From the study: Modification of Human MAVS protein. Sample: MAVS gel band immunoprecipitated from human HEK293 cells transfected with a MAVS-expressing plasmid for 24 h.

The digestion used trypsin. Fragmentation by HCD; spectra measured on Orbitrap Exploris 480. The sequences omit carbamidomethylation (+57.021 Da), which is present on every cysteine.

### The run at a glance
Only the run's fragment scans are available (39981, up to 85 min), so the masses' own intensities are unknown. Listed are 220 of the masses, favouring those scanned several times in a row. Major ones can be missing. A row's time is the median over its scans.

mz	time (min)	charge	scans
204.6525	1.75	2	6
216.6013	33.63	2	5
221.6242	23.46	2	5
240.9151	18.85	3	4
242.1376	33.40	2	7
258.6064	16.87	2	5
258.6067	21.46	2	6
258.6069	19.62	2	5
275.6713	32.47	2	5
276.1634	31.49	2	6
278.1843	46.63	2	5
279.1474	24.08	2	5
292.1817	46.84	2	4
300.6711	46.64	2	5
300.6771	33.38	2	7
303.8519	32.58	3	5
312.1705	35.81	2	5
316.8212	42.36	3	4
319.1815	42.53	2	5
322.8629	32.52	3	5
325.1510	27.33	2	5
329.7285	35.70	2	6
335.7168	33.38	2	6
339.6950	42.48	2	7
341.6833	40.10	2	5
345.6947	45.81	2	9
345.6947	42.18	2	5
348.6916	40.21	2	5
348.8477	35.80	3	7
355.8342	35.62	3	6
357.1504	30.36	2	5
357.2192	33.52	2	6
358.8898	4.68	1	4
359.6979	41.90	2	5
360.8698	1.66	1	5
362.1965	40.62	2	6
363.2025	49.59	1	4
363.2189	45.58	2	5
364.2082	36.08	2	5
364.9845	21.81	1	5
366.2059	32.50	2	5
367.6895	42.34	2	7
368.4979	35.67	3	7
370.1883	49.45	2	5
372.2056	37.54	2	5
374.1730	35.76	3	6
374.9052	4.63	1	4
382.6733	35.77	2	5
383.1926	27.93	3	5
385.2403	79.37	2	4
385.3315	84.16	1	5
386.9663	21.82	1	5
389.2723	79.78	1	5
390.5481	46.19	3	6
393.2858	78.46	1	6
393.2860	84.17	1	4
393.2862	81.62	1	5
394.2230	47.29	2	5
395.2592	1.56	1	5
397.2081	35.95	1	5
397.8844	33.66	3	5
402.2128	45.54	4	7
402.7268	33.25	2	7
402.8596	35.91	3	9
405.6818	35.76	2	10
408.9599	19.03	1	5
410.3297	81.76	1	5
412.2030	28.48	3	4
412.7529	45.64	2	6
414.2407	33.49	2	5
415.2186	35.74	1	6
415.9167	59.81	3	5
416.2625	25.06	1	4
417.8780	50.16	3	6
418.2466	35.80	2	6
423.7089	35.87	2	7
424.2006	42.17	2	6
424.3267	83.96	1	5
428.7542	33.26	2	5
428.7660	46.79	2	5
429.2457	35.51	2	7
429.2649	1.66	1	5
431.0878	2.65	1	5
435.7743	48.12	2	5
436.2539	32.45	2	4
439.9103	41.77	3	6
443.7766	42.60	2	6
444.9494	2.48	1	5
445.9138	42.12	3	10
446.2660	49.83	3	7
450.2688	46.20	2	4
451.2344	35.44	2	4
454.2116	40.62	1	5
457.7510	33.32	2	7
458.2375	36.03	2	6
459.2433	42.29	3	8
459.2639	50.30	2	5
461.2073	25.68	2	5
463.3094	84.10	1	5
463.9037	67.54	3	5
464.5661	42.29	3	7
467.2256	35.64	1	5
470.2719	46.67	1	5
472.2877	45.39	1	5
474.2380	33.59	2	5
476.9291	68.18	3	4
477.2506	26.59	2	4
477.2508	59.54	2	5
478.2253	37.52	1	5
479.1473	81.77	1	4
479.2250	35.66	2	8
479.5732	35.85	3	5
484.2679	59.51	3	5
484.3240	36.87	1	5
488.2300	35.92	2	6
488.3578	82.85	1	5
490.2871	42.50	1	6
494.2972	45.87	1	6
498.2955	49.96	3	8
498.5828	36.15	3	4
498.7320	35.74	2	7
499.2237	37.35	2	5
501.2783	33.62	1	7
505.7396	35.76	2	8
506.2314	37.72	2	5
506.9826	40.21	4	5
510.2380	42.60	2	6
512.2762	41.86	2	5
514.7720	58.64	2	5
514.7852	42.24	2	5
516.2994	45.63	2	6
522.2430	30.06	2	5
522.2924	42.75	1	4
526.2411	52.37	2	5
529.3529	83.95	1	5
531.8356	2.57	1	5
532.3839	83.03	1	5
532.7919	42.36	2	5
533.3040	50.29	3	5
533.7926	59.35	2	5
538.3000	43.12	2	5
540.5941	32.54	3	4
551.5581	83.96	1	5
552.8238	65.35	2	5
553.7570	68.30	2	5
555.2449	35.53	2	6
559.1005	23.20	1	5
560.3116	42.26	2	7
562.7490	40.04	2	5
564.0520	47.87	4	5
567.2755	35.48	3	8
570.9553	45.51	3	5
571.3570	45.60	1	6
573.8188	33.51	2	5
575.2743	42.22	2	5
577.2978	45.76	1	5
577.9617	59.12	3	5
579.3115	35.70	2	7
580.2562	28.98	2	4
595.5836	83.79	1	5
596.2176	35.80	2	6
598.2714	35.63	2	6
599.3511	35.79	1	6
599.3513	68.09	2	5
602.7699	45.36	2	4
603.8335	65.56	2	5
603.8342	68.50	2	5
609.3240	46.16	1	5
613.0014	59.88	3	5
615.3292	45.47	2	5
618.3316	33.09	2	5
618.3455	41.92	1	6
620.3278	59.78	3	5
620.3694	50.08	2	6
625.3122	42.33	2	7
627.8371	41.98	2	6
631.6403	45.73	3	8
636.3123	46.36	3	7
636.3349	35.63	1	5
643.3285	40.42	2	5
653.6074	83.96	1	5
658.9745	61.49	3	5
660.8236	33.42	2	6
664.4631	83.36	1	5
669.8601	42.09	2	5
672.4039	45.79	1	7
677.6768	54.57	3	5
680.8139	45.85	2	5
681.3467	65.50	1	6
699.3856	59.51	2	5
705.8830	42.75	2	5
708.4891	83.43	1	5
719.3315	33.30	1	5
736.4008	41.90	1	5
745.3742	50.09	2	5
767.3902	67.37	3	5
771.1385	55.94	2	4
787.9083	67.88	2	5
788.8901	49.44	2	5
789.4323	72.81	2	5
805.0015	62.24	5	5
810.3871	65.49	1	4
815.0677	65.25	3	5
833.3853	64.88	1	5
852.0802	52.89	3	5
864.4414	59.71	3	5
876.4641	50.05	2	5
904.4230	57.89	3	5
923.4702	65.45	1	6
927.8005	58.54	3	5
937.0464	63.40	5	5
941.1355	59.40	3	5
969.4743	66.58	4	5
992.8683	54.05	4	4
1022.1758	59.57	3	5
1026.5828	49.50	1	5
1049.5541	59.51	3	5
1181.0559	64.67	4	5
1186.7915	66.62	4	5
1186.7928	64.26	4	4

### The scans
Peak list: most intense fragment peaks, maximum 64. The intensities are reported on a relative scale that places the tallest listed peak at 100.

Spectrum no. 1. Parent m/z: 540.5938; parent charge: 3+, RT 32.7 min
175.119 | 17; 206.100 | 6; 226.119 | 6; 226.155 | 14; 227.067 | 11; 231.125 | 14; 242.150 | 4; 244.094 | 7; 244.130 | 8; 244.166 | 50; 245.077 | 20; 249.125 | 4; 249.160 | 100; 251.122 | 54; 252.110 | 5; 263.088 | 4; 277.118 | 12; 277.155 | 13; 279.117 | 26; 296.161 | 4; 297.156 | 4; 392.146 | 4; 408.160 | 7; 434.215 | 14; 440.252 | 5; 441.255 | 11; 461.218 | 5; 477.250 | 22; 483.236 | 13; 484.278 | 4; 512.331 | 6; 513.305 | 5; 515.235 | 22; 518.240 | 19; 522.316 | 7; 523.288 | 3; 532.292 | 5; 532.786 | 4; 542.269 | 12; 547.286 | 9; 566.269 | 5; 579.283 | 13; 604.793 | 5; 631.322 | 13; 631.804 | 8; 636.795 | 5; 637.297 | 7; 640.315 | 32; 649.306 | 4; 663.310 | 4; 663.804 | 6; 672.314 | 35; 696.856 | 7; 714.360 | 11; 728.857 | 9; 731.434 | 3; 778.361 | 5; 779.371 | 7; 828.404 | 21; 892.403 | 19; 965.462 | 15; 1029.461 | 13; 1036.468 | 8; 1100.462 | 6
First choice: YIADKHNM(ox)LGGCPK
Confidence: 99%
Peaks accounted for: 249.160 is a2 | 244.166 is y2 | 672.314 is y12²⁺ | 640.315 is y12-CH4SO²⁺ | 515.235 is y9²⁺ | 828.404 is y8-CH4SO | 892.403 is y8 | 518.240 is y5 | 965.462 is y9-CH4SO | 226.155 is y2-H2O | 631.322 is y6 | 277.155 is b2 | 579.283 is y10²⁺ | 1029.461 is y9 | 483.236 is y9-CH4SO²⁺ | 714.360 is y7-CH4SO | 728.857 is y13²⁺ | 547.286 is y10-CH4SO²⁺ | 244.130 is int(DK) | 696.856 is y13-CH4SO²⁺ | 637.297 is y11²⁺ M+1 | 663.804 is y12-NH3²⁺ | 636.795 is y11²⁺ | 461.218 is y4 | 604.793 is y11-CH4SO²⁺ | 252.110 is int(HN) | 778.361 is y7 | 663.310 is y12-H2O²⁺ | 296.161 is b5²⁺

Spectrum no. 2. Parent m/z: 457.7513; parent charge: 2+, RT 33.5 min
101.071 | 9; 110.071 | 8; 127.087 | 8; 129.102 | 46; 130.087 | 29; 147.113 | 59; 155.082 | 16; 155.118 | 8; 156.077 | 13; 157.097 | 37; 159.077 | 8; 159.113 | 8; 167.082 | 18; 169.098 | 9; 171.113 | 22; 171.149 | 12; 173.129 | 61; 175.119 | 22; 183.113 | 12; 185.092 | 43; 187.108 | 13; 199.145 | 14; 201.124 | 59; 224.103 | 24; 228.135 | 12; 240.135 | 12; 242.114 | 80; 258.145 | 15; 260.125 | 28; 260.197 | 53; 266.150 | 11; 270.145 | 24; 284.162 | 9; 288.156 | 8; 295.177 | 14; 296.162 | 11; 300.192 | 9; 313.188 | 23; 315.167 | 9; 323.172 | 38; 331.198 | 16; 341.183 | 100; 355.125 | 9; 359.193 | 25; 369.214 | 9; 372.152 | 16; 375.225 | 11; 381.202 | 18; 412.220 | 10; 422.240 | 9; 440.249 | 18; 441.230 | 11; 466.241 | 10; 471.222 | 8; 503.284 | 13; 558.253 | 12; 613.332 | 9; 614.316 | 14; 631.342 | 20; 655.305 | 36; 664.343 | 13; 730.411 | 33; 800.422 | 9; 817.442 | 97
First choice: SLNPQDIK
Confidence: 90%
Peaks accounted for: 173.129 is a2 | 147.113 is y1 | 201.124 is b2 | 260.197 is y2 | 129.102 is y1-H2O | 655.305 is b6 | 130.087 is y1-NH3 | 503.284 is y4 | 183.113 is b2-H2O | 375.225 is y3 | 412.220 is b4 | 101.071 is imm Q | 315.167 is b3

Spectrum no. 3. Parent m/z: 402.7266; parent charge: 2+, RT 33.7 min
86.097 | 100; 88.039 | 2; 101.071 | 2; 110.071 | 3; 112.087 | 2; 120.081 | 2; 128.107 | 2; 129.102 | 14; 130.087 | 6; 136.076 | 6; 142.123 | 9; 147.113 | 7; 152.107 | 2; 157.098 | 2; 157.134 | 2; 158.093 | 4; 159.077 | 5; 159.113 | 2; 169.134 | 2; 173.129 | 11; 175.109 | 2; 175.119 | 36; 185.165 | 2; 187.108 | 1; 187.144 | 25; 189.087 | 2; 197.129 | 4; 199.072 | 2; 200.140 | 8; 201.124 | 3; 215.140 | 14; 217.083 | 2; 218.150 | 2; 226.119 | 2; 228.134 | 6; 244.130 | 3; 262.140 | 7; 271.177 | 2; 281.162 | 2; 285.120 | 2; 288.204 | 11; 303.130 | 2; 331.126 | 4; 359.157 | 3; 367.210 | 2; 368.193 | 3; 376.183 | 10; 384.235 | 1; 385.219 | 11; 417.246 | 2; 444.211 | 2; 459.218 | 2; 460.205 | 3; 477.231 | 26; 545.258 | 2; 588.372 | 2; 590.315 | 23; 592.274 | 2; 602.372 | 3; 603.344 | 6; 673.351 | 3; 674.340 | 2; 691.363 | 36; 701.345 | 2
First choice: ITITNDK
Confidence: 85%
Other candidates: ITLTNDK (10%)
Leucine and isoleucine cannot be told apart here.
Fragments explained for the first candidate: 86.097 is imm L/I | 691.363 is y6 | 477.231 is y4 | 187.144 is a2 | 590.315 is y5 | 129.102 is y1-H2O | 215.140 is b2 | 376.183 is y3 | 147.113 is y1 | 262.140 is y2 | 130.087 is y1-NH3 | 197.129 is b2-H2O | 331.126 is int(TND) | 673.351 is y6-H2O | 460.205 is y4-NH3 | 359.157 is y3-NH3 | 244.130 is y2-H2O | 444.211 is int(ITND) | 459.218 is y4-H2O | 674.340 is y6-NH3 | 88.039 is imm D

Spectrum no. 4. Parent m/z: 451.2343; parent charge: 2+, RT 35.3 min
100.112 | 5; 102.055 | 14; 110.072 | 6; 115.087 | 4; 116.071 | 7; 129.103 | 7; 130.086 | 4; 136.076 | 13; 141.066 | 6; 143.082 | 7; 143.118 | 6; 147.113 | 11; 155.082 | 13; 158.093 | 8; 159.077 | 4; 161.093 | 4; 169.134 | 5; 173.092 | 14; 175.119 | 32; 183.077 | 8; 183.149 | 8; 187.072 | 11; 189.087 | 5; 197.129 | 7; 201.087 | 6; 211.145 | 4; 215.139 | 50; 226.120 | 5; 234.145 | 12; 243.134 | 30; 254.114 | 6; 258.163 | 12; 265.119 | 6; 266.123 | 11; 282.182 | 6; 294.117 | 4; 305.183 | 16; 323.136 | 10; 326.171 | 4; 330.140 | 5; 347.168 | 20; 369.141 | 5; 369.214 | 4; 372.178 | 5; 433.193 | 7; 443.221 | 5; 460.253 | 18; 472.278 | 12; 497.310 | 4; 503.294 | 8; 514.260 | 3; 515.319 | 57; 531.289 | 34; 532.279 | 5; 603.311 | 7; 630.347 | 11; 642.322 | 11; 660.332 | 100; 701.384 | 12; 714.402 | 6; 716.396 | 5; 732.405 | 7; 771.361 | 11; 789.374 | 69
First choice: EAADPLASK
Confidence: 99%
Peaks accounted for: 515.319 is y5 | 305.183 is y3 | 173.092 is a2 | 102.055 is a1 | 701.384 is y7 | 234.145 is y2 | 258.163 is y5²⁺ | 630.347 is y6 | 147.113 is y1 | 183.077 is b2-H2O | 129.103 is y1-H2O | 201.087 is b2 | 282.182 is int(PLA) | 254.114 is b3-H2O | 369.141 is b4-H2O | 326.171 is int(DPL) | 130.086 is y1-NH3 | 497.310 is y5-H2O | 369.214 is int(PLAS)

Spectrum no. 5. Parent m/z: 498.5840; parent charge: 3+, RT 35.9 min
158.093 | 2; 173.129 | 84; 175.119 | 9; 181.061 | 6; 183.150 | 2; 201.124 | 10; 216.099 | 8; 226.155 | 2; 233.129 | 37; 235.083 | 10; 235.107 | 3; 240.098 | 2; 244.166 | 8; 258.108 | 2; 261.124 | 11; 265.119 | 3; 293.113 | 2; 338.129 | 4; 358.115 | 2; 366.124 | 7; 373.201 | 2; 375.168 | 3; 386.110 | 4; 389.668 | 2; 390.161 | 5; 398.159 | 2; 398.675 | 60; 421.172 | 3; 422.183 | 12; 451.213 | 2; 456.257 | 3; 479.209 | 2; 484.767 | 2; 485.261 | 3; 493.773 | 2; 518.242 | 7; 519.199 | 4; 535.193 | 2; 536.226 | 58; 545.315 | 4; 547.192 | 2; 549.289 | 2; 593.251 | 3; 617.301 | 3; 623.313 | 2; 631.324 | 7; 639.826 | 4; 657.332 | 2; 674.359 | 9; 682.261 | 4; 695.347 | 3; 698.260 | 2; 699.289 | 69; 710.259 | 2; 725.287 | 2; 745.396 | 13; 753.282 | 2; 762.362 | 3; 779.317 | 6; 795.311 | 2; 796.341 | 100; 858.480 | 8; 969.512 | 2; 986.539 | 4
First choice: SQYEQLAEQNRK
Confidence: 90%
Peaks accounted for: 745.396 is y6 | 674.359 is y5 | 216.099 is b2 | 858.480 is y7 | 639.826 is y10²⁺ | 545.315 is y4 | 986.539 is y8 | 485.261 is y8-NH3²⁺ | 695.347 is y11-NH3²⁺ | 484.767 is y8-H2O²⁺ | 657.332 is y5-NH3 | 549.289 is y9-H2O²⁺ | 373.201 is y6²⁺ | 493.773 is y8²⁺ | 969.512 is y8-NH3

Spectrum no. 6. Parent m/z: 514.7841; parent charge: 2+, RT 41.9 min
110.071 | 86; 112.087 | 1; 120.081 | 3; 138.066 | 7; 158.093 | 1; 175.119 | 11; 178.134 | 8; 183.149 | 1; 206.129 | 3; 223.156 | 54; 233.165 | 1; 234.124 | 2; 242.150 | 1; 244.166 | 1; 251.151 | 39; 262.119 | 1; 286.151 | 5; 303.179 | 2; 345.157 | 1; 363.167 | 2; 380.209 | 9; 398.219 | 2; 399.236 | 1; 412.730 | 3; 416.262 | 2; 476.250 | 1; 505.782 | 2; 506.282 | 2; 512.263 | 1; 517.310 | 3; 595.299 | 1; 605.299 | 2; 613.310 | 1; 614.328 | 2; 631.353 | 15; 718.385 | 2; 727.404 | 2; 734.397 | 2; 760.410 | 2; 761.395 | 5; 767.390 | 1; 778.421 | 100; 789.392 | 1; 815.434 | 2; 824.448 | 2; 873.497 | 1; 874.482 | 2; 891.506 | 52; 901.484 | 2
First choice: HLFNTLQR
Confidence: 99%
Peaks accounted for: 778.421 is y6 | 110.071 is imm H | 223.156 is a2 | 891.506 is y7 | 251.151 is b2 | 631.353 is y5 | 175.119 is y1 | 380.209 is b3-H2O | 286.151 is y2-NH3 | 761.395 is y6-NH3 | 517.310 is y4 | 120.081 is imm F | 614.328 is y5-NH3 | 363.167 is int(FNT) | 506.282 is parent-H2O²⁺ M+1 | 505.782 is parent-H2O²⁺ | 234.124 is int(FN-CO) | 760.410 is y6-H2O | 303.179 is y2 | 874.482 is y7-NH3 | 398.219 is b3 | 416.262 is y3 | 262.119 is int(FN) | 242.150 is int(LQ) | 613.310 is b5 | 399.236 is y3-NH3 | 476.250 is int(LFNT) | 158.093 is y1-NH3 | 345.157 is int(FNT-H2O) | 873.497 is y7-H2O | 595.299 is b5-H2O | 512.263 is b4 | 112.087 is imm R-NH3

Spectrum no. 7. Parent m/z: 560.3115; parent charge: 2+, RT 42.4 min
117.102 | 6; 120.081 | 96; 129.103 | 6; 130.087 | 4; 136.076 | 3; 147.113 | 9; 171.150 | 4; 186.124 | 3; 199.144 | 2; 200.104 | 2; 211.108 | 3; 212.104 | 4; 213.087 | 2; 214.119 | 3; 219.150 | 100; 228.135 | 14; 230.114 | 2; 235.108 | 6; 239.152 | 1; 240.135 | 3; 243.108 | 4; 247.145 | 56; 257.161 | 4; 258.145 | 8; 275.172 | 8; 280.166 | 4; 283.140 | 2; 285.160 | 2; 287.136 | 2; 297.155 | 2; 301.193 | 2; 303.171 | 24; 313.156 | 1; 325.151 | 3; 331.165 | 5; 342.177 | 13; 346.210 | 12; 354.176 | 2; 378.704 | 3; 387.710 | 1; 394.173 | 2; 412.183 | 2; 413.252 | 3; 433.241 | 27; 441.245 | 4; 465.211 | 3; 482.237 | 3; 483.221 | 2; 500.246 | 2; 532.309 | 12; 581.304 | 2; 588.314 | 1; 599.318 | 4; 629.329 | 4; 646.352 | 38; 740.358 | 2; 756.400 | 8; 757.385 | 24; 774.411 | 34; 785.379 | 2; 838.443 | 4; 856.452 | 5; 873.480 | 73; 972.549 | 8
First choice: FVVQNVSAQK
Confidence: 99%
Peaks accounted for: 219.150 is a2 | 120.081 is imm F | 873.480 is y8 | 247.145 is b2 | 646.352 is y6 | 774.411 is b7 | 433.241 is y4 | 757.385 is b7-NH3 | 228.135 is int(VQ) | 342.177 is int(VQN) | 346.210 is b3 | 532.309 is y5 | 147.113 is y1 | 275.172 is y2 | 258.145 is y2-NH3 | 756.400 is b7-H2O | 972.549 is y9 | 129.103 is y1-H2O | 856.452 is y8-NH3 | 441.245 is int(VVQN) | 629.329 is y6-NH3 | 171.150 is int(VV-CO) | 243.108 is int(QN) | 257.161 is y2-H2O | 130.087 is y1-NH3 | 378.704 is y7-H2O²⁺ | 214.119 is int(NV) | 186.124 is int(NV-CO) | 199.144 is int(VV) | 287.136 is int(SAQ) | 200.104 is int(AQ) | 588.314 is b5 | 387.710 is y7²⁺

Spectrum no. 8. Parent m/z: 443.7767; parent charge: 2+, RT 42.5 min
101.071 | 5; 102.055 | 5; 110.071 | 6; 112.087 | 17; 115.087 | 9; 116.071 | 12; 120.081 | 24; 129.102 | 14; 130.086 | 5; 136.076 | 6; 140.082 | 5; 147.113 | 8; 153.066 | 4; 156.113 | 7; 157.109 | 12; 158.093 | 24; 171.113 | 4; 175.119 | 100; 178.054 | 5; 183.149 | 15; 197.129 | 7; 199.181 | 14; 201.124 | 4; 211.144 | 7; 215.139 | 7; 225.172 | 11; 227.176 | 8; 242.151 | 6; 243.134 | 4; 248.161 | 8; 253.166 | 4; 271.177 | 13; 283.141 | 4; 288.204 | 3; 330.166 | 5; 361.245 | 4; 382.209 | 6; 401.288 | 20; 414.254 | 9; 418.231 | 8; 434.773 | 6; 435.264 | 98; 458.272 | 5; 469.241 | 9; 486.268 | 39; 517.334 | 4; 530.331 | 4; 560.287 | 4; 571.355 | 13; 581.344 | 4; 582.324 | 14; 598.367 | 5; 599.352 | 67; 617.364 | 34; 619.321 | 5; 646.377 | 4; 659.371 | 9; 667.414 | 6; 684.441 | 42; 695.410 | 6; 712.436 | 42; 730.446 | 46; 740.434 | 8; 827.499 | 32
First choice: RLSELLR
Confidence: 99%
Peaks accounted for: 175.119 is y1 | 435.264 is parent-NH3²⁺ | 599.352 is b5 | 730.446 is y6 | 712.436 is b6 | 684.441 is a6 | 486.268 is b4 | 617.364 is y5 | 158.093 is y1-NH3 | 401.288 is y3 | 112.087 is imm R-NH3 | 582.324 is b5-NH3 | 199.181 is int(LL-CO) | 271.177 is y2-NH3 | 571.355 is a5 | 157.109 is y1-H2O | 469.241 is b4-NH3 | 227.176 is int(LL) | 215.139 is int(EL-CO) | 434.773 is parent-H2O²⁺ | 695.410 is b6-NH3 | 458.272 is a4 | 102.055 is imm E | 330.166 is int(LSE) | 253.166 is b2-NH3 | 581.344 is b5-H2O | 530.331 is y4 | 243.134 is int(EL) | 201.124 is int(LS) | 288.204 is y2

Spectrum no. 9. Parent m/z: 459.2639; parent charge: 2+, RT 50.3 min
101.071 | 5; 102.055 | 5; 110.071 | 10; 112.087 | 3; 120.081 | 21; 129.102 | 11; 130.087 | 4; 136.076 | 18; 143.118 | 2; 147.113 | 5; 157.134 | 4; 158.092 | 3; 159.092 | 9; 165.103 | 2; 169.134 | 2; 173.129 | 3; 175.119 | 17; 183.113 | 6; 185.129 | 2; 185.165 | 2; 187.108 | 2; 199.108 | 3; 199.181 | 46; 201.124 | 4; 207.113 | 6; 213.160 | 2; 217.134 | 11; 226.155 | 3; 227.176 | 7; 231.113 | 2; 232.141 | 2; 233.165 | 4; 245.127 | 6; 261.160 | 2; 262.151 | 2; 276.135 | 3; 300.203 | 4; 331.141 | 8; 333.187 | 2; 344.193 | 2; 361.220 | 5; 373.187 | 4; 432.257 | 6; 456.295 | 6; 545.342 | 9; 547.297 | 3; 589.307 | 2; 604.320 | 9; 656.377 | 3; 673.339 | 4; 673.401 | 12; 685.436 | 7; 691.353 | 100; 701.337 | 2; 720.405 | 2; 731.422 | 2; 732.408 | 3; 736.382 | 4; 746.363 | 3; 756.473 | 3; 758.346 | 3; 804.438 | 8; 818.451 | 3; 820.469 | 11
First choice: LISGWVSR
Confidence: 99%
Peaks accounted for: 691.353 is y6 | 199.181 is a2 | 175.119 is y1 | 159.092 is imm W | 604.320 is y5 | 331.141 is int(SGW) | 804.438 is y7 | 227.176 is b2 | 245.127 is y2-NH3 | 183.113 is int(IS-H2O) | 361.220 is y3 | 673.339 is y6-H2O | 201.124 is int(IS) | 373.187 is int(WVS) | 547.297 is y4 | 158.092 is y1-NH3 | 173.129 is int(IS-CO) | 112.087 is imm R-NH3 | 656.377 is b6 | 262.151 is y2 | 187.108 is int(VS) | 344.193 is y3-NH3

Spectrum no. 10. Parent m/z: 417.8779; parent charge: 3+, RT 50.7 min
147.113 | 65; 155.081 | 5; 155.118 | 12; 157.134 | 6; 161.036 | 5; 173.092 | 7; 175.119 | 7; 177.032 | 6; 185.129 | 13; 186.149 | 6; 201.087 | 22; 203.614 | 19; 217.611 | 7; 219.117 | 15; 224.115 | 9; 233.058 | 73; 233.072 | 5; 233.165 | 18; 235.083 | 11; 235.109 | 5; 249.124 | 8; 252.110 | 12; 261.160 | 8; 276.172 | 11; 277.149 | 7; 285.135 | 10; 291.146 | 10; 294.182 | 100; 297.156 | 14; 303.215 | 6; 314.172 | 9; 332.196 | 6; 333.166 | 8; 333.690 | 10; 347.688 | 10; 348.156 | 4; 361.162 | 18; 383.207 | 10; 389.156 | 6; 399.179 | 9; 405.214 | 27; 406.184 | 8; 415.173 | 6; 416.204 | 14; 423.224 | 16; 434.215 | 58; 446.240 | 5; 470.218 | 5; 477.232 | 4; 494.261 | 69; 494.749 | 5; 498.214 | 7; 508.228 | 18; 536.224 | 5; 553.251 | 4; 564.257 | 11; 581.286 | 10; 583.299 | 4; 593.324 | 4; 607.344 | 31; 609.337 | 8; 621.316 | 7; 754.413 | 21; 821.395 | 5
First choice: M(ox)VNHFIAEFK
Confidence: 99%
Peaks accounted for: 294.182 is y2 | 494.261 is y4 | 147.113 is y1 | 434.215 is b4-CH4SO | 607.344 is y5 | 405.214 is y3-H2O | 201.087 is int(AE) | 754.413 is y6 | 233.165 is int(FI-CO) | 423.224 is y3 | 219.117 is a2 | 297.156 is b3-CH4SO | 185.129 is int(IA) | 252.110 is int(NH) | 276.172 is y2-H2O | 581.286 is b5-CH4SO | 285.135 is int(HF) | 314.172 is int(IAE) | 399.179 is int(NHF) | 224.115 is int(NH-CO) | 261.160 is int(FI) | 498.214 is b4 | 173.092 is int(AE-CO) | 157.134 is int(IA-CO) | 332.196 is int(FIA) | 470.218 is a4 | 446.240 is y7²⁺ | 494.749 is y8-NH3²⁺ | 477.232 is y4-NH3 | 348.156 is int(AEF)

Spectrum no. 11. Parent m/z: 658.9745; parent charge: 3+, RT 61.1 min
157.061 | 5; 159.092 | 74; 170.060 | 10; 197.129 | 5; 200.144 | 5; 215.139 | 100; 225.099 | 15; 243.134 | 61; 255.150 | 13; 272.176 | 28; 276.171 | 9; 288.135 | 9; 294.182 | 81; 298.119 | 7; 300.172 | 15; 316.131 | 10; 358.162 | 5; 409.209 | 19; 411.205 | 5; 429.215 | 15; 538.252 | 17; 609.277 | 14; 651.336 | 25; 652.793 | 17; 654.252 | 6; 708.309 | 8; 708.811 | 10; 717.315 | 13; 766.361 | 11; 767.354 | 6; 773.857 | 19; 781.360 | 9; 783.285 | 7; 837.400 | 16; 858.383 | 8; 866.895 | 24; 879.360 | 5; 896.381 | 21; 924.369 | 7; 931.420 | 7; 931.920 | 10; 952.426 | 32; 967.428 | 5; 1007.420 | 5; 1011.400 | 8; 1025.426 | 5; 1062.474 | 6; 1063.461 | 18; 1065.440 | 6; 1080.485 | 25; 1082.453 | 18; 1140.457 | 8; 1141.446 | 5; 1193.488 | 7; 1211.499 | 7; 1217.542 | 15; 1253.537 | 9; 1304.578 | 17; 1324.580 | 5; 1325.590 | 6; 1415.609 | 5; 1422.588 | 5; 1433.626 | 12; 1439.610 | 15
First choice: IEWLESHQDADIEDFK
Confidence: 99%
Peaks accounted for: 215.139 is a2 | 294.182 is y2 | 159.092 is imm W | 243.134 is b2 | 952.426 is y8 | 272.176 is int(WL-CO) | 1080.485 is y9 | 651.336 is y5 | 866.895 is y14²⁺ | 409.209 is y3 | 773.857 is y13²⁺ | 1063.461 is y9-NH3 | 538.252 is y4 | 1304.578 is y11 | 652.793 is y11²⁺ | 837.400 is y7 | 429.215 is b3 | 1217.542 is y10 | 225.099 is int(SH) | 300.172 is int(WL) | 609.277 is y10²⁺ | 717.315 is y12²⁺ | 1433.626 is y12 | 766.361 is y6 | 708.811 is y12-H2O²⁺ M+1 | 316.131 is int(EW) | 931.920 is y15²⁺ M+1 | 288.135 is int(EW-CO) | 276.171 is y2-H2O | 708.309 is y12-H2O²⁺ | 858.383 is y14-NH3²⁺ | 931.420 is y15²⁺ | 298.119 is int(EW-H2O) | 1062.474 is y9-H2O | 1325.590 is b11 M+1 | 1324.580 is b11 | 358.162 is int(DIE) | 1415.609 is y12-H2O | 411.205 is b3-H2O

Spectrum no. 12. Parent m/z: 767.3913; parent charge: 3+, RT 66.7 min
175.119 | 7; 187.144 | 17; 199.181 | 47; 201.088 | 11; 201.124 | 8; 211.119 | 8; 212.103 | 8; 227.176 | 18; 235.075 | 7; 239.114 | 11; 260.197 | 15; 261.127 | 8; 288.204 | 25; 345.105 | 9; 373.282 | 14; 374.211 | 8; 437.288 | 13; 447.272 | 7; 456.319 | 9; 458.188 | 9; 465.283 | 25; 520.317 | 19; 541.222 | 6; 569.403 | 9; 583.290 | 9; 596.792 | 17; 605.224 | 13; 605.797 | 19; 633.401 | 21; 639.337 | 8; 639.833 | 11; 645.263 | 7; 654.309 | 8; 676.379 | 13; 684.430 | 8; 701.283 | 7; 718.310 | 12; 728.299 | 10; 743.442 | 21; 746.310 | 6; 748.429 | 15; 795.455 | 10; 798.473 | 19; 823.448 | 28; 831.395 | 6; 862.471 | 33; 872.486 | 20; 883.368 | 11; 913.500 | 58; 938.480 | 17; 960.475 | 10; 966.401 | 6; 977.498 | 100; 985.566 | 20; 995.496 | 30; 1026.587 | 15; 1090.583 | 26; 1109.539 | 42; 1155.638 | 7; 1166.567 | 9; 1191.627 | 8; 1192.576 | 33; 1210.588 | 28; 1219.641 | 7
First choice: IITHPNFN(deam)GNTLDNDIM(ox)LIK
Confidence: 99%
Peaks accounted for: 977.498 is y8 | 913.500 is y8-CH4SO | 199.181 is a2 | 1109.539 is b10 | 862.471 is y7 | 1192.576 is b11-H2O | 995.496 is b9 | 1210.588 is b11 | 823.448 is b7 | 1090.583 is y9 | 465.283 is b4 | 633.401 is y5 | 605.797 is b11²⁺ | 520.317 is y4 | 798.473 is y7-CH4SO | 227.176 is b2 | 187.144 is y3²⁺ | 938.480 is b8 | 596.792 is b11-H2O²⁺ | 260.197 is y2 | 748.429 is y6 | 1026.587 is y9-CH4SO | 373.282 is y3 | 676.379 is b6 | 437.288 is a4 | 239.114 is int(TH) | 795.455 is a7 | 960.475 is y8-NH3 | 458.188 is int(LDND) | 345.105 is int(DND) | 456.319 is y4-CH4SO | 569.403 is y5-CH4SO | 684.430 is y6-CH4SO | 212.103 is int(PN) | 211.119 is int(TH-CO) | 374.211 is int(IM(ox)L) | 1191.627 is y10 | 261.127 is int(IM(ox)) | 447.272 is b4-H2O | 645.263 is int(PNFN(deam)GN)

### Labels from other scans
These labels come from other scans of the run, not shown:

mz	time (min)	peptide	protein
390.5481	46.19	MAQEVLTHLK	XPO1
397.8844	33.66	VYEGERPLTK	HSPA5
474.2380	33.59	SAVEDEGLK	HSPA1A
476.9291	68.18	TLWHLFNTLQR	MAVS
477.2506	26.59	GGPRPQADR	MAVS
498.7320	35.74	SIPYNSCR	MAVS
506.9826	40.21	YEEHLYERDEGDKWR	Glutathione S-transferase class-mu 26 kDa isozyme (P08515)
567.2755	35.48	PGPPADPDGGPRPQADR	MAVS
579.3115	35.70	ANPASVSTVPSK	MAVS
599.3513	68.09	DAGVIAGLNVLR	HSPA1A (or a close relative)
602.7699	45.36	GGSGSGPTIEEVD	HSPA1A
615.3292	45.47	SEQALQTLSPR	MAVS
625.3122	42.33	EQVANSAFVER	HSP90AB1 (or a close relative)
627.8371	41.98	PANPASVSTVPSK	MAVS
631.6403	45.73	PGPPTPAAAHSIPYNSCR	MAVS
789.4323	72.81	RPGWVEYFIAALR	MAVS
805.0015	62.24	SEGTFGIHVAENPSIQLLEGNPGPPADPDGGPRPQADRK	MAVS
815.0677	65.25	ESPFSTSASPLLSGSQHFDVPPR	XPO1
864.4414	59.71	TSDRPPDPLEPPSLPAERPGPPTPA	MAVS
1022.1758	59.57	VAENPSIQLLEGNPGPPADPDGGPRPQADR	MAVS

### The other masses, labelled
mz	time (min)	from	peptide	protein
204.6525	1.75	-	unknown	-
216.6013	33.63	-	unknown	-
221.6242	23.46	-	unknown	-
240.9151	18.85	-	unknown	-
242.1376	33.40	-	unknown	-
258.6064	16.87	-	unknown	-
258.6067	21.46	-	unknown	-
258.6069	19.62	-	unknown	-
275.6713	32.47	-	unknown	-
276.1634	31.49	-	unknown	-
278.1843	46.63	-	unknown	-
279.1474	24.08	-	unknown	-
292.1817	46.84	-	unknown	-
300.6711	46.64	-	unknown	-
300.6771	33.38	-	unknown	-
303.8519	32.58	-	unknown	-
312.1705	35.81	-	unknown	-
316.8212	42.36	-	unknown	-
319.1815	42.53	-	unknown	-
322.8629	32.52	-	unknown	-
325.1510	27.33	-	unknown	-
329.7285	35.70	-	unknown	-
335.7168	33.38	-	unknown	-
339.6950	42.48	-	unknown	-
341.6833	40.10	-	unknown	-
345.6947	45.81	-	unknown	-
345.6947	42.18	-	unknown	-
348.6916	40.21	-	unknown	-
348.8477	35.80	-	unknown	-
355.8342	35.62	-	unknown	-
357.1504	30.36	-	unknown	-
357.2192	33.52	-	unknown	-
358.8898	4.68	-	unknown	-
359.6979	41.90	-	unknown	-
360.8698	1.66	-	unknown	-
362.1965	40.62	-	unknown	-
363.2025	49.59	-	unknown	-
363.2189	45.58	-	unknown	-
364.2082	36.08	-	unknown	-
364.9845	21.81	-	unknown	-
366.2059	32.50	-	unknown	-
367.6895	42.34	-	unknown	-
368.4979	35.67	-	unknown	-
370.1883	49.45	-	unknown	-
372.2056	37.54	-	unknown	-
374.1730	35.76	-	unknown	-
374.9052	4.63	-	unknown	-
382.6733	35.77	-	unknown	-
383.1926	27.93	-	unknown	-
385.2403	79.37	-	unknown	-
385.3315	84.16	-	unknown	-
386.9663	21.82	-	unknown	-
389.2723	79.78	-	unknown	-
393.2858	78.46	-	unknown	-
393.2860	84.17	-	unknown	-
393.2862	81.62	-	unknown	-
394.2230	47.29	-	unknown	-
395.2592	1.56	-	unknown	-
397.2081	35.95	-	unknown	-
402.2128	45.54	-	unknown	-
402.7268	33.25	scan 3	ITITNDK	HSPA1A (or a close relative)
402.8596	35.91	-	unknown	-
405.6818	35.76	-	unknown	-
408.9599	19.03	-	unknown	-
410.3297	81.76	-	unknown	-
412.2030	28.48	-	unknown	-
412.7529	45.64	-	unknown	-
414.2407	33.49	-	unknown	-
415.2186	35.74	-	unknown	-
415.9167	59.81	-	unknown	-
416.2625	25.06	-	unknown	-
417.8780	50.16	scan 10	M(ox)VNHFIAEFK	HSPA8
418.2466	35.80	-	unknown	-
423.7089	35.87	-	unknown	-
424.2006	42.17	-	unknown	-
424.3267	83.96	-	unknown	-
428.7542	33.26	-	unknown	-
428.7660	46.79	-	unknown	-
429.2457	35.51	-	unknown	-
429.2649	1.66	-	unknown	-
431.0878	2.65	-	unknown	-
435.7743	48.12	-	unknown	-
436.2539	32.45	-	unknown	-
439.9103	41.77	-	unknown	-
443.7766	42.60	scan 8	RLSELLR	HSP90AB1 (or a close relative)
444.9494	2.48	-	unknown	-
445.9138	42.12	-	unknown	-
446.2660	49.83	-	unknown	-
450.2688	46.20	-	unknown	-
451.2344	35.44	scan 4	EAADPLASK	COPB1
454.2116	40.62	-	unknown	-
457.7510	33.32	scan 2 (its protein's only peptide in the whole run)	SLNPQDIK	EHBP1 (rests on one peptide)
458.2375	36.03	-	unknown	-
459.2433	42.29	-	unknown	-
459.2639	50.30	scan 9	LISGWVSR	XPO1
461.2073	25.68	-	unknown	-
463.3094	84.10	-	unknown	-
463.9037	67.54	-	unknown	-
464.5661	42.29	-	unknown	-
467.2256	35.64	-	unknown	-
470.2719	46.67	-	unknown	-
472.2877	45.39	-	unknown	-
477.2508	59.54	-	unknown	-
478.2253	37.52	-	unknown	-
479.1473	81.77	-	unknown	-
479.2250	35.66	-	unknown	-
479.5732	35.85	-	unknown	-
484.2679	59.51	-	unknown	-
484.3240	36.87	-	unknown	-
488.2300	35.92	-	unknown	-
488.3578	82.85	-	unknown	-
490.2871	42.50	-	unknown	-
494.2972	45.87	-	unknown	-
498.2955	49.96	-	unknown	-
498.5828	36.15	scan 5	SQYEQLAEQNRK	KRT10 (or a close relative), a contaminant
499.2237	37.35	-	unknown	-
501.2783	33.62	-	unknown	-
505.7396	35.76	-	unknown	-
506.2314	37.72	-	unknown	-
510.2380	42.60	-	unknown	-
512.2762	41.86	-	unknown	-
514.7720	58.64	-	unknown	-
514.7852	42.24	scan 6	HLFNTLQR	MAVS
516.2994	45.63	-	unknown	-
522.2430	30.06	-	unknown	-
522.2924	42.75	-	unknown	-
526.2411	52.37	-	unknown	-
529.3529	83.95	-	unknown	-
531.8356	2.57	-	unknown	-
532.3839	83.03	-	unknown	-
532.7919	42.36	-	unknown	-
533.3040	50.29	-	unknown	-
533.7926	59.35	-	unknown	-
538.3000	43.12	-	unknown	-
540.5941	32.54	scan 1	YIADKHNM(ox)LGGCPK	Glutathione S-transferase class-mu 26 kDa isozyme (P08515)
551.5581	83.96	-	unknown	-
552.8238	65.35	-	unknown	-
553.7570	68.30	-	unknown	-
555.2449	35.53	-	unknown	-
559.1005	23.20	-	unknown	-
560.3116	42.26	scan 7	FVVQNVSAQK	HSPH1
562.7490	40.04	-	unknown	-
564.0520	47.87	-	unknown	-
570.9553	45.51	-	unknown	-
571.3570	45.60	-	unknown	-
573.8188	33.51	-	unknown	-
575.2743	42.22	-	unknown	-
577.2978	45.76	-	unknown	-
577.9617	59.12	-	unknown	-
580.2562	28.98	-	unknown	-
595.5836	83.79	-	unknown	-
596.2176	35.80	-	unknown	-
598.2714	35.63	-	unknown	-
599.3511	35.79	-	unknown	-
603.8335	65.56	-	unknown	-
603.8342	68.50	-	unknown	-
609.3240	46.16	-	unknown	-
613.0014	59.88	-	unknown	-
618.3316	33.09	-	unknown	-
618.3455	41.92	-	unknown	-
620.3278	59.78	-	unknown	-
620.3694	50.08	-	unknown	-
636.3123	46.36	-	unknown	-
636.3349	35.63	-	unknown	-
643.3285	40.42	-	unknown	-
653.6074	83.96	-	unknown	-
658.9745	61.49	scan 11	IEWLESHQDADIEDFK	HSPA5
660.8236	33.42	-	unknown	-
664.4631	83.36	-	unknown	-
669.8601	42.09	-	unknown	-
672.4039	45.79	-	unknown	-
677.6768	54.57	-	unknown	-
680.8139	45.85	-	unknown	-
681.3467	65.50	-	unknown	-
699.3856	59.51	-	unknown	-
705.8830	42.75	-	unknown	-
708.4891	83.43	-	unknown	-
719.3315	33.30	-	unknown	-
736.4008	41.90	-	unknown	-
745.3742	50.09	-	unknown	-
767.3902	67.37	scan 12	IITHPNFN(deam)GNTLDNDIM(ox)LIK	Trypsin (P00761) of Sus scrofa, a contaminant
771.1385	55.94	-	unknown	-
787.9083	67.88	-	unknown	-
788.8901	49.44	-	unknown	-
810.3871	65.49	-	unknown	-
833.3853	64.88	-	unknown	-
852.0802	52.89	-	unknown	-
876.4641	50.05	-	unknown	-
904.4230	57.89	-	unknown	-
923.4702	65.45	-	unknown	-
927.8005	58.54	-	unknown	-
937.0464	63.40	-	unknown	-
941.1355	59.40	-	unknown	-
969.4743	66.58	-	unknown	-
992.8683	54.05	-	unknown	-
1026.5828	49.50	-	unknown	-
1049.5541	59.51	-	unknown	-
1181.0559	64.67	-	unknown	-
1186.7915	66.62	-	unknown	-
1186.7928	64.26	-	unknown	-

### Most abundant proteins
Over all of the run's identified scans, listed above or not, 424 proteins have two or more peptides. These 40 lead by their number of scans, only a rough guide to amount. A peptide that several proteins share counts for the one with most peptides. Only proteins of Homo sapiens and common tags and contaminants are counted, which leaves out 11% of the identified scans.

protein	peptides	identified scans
Mitochondrial antiviral-signaling protein (MAVS, Q7Z434)	230	1205
Glutathione S-transferase class-mu 26 kDa isozyme (P08515, Schistosoma japonicum)	83	840
Heat shock 70 kDa protein 1A (HSPA1A, P0DMV8)	76	198
Heat shock cognate 71 kDa protein (HSPA8, P11142)	59	194
Endoplasmic reticulum chaperone BiP (HSPA5, P11021)	52	109
Trypsin (P00761, Sus scrofa), a common contaminant	19	104
Albumin (ALB, P02769, Bos taurus), a common contaminant	57	98
Heat shock protein HSP 90-beta (HSP90AB1, P08238)	53	97
Stress-70 protein, mitochondrial (HSPA9, P38646)	41	83
Exportin-1 (XPO1, O14980)	47	81
Elongation factor 2 (EEF2, P13639)	47	72
DNA-dependent protein kinase catalytic subunit (PRKDC, P78527)	63	63
Heat shock protein 105 kDa (HSPH1, Q92598)	42	61
Alpha-actinin-4 (ACTN4, O43707)	45	53
Importin subunit beta-1 (KPNB1, Q14974)	33	51
Dolichyl-diphosphooligosaccharide--protein glycosyltransferase subunit 1 (RPN1, P04843)	34	46
Exportin-2 (CSE1L, P55060)	41	45
Coatomer subunit beta (COPB1, P53618)	35	45
Heat shock 70 kDa protein 4 (HSPA4, P34932)	39	41
Keratin, type II cytoskeletal 1 (KRT1, P04264), a common contaminant	31	41
MICOS complex subunit MIC60 (IMMT, Q16891)	32	40
Keratin, type I cytoskeletal 10 (KRT10, P13645), a common contaminant	30	40
Clathrin heavy chain 1 (CLTC, Q00610)	34	37
Transportin-1 (TNPO1, Q92973)	31	37
Keratin, type I cytoskeletal 9 (KRT9, P35527), a common contaminant	25	37
Cullin-associated NEDD8-dissociated protein 1 (CAND1, Q86VP6)	30	36
Serotransferrin (TF, Q29443, Bos taurus), a common contaminant	31	35
Drebrin (DBN1, Q16643)	28	34
Myosin-10 (MYH10, P35580)	33	33
Methionine--tRNA ligase, cytoplasmic (MARS1, P56192)	27	33
Puromycin-sensitive aminopeptidase (NPEPPS, P55786)	27	33
C-1-tetrahydrofolate synthase, cytoplasmic (MTHFD1, P11586)	31	32
Plastin-3 (PLS3, P13797)	26	32
Unconventional myosin-Id (MYO1D, O94832)	28	31
Importin-5 (IPO5, O00410)	26	31
Importin-7 (IPO7, O95373)	27	30
Keratin, type II cytoskeletal 2 epidermal (KRT2, P35908), a common contaminant	24	30
LIM domain and actin-binding protein 1 (LIMA1, Q9UHB6)	23	30
Poly [ADP-ribose] polymerase 1 (PARP1, P09874)	27	29
Transportin-3 (TNPO3, Q9Y5L0)	25	29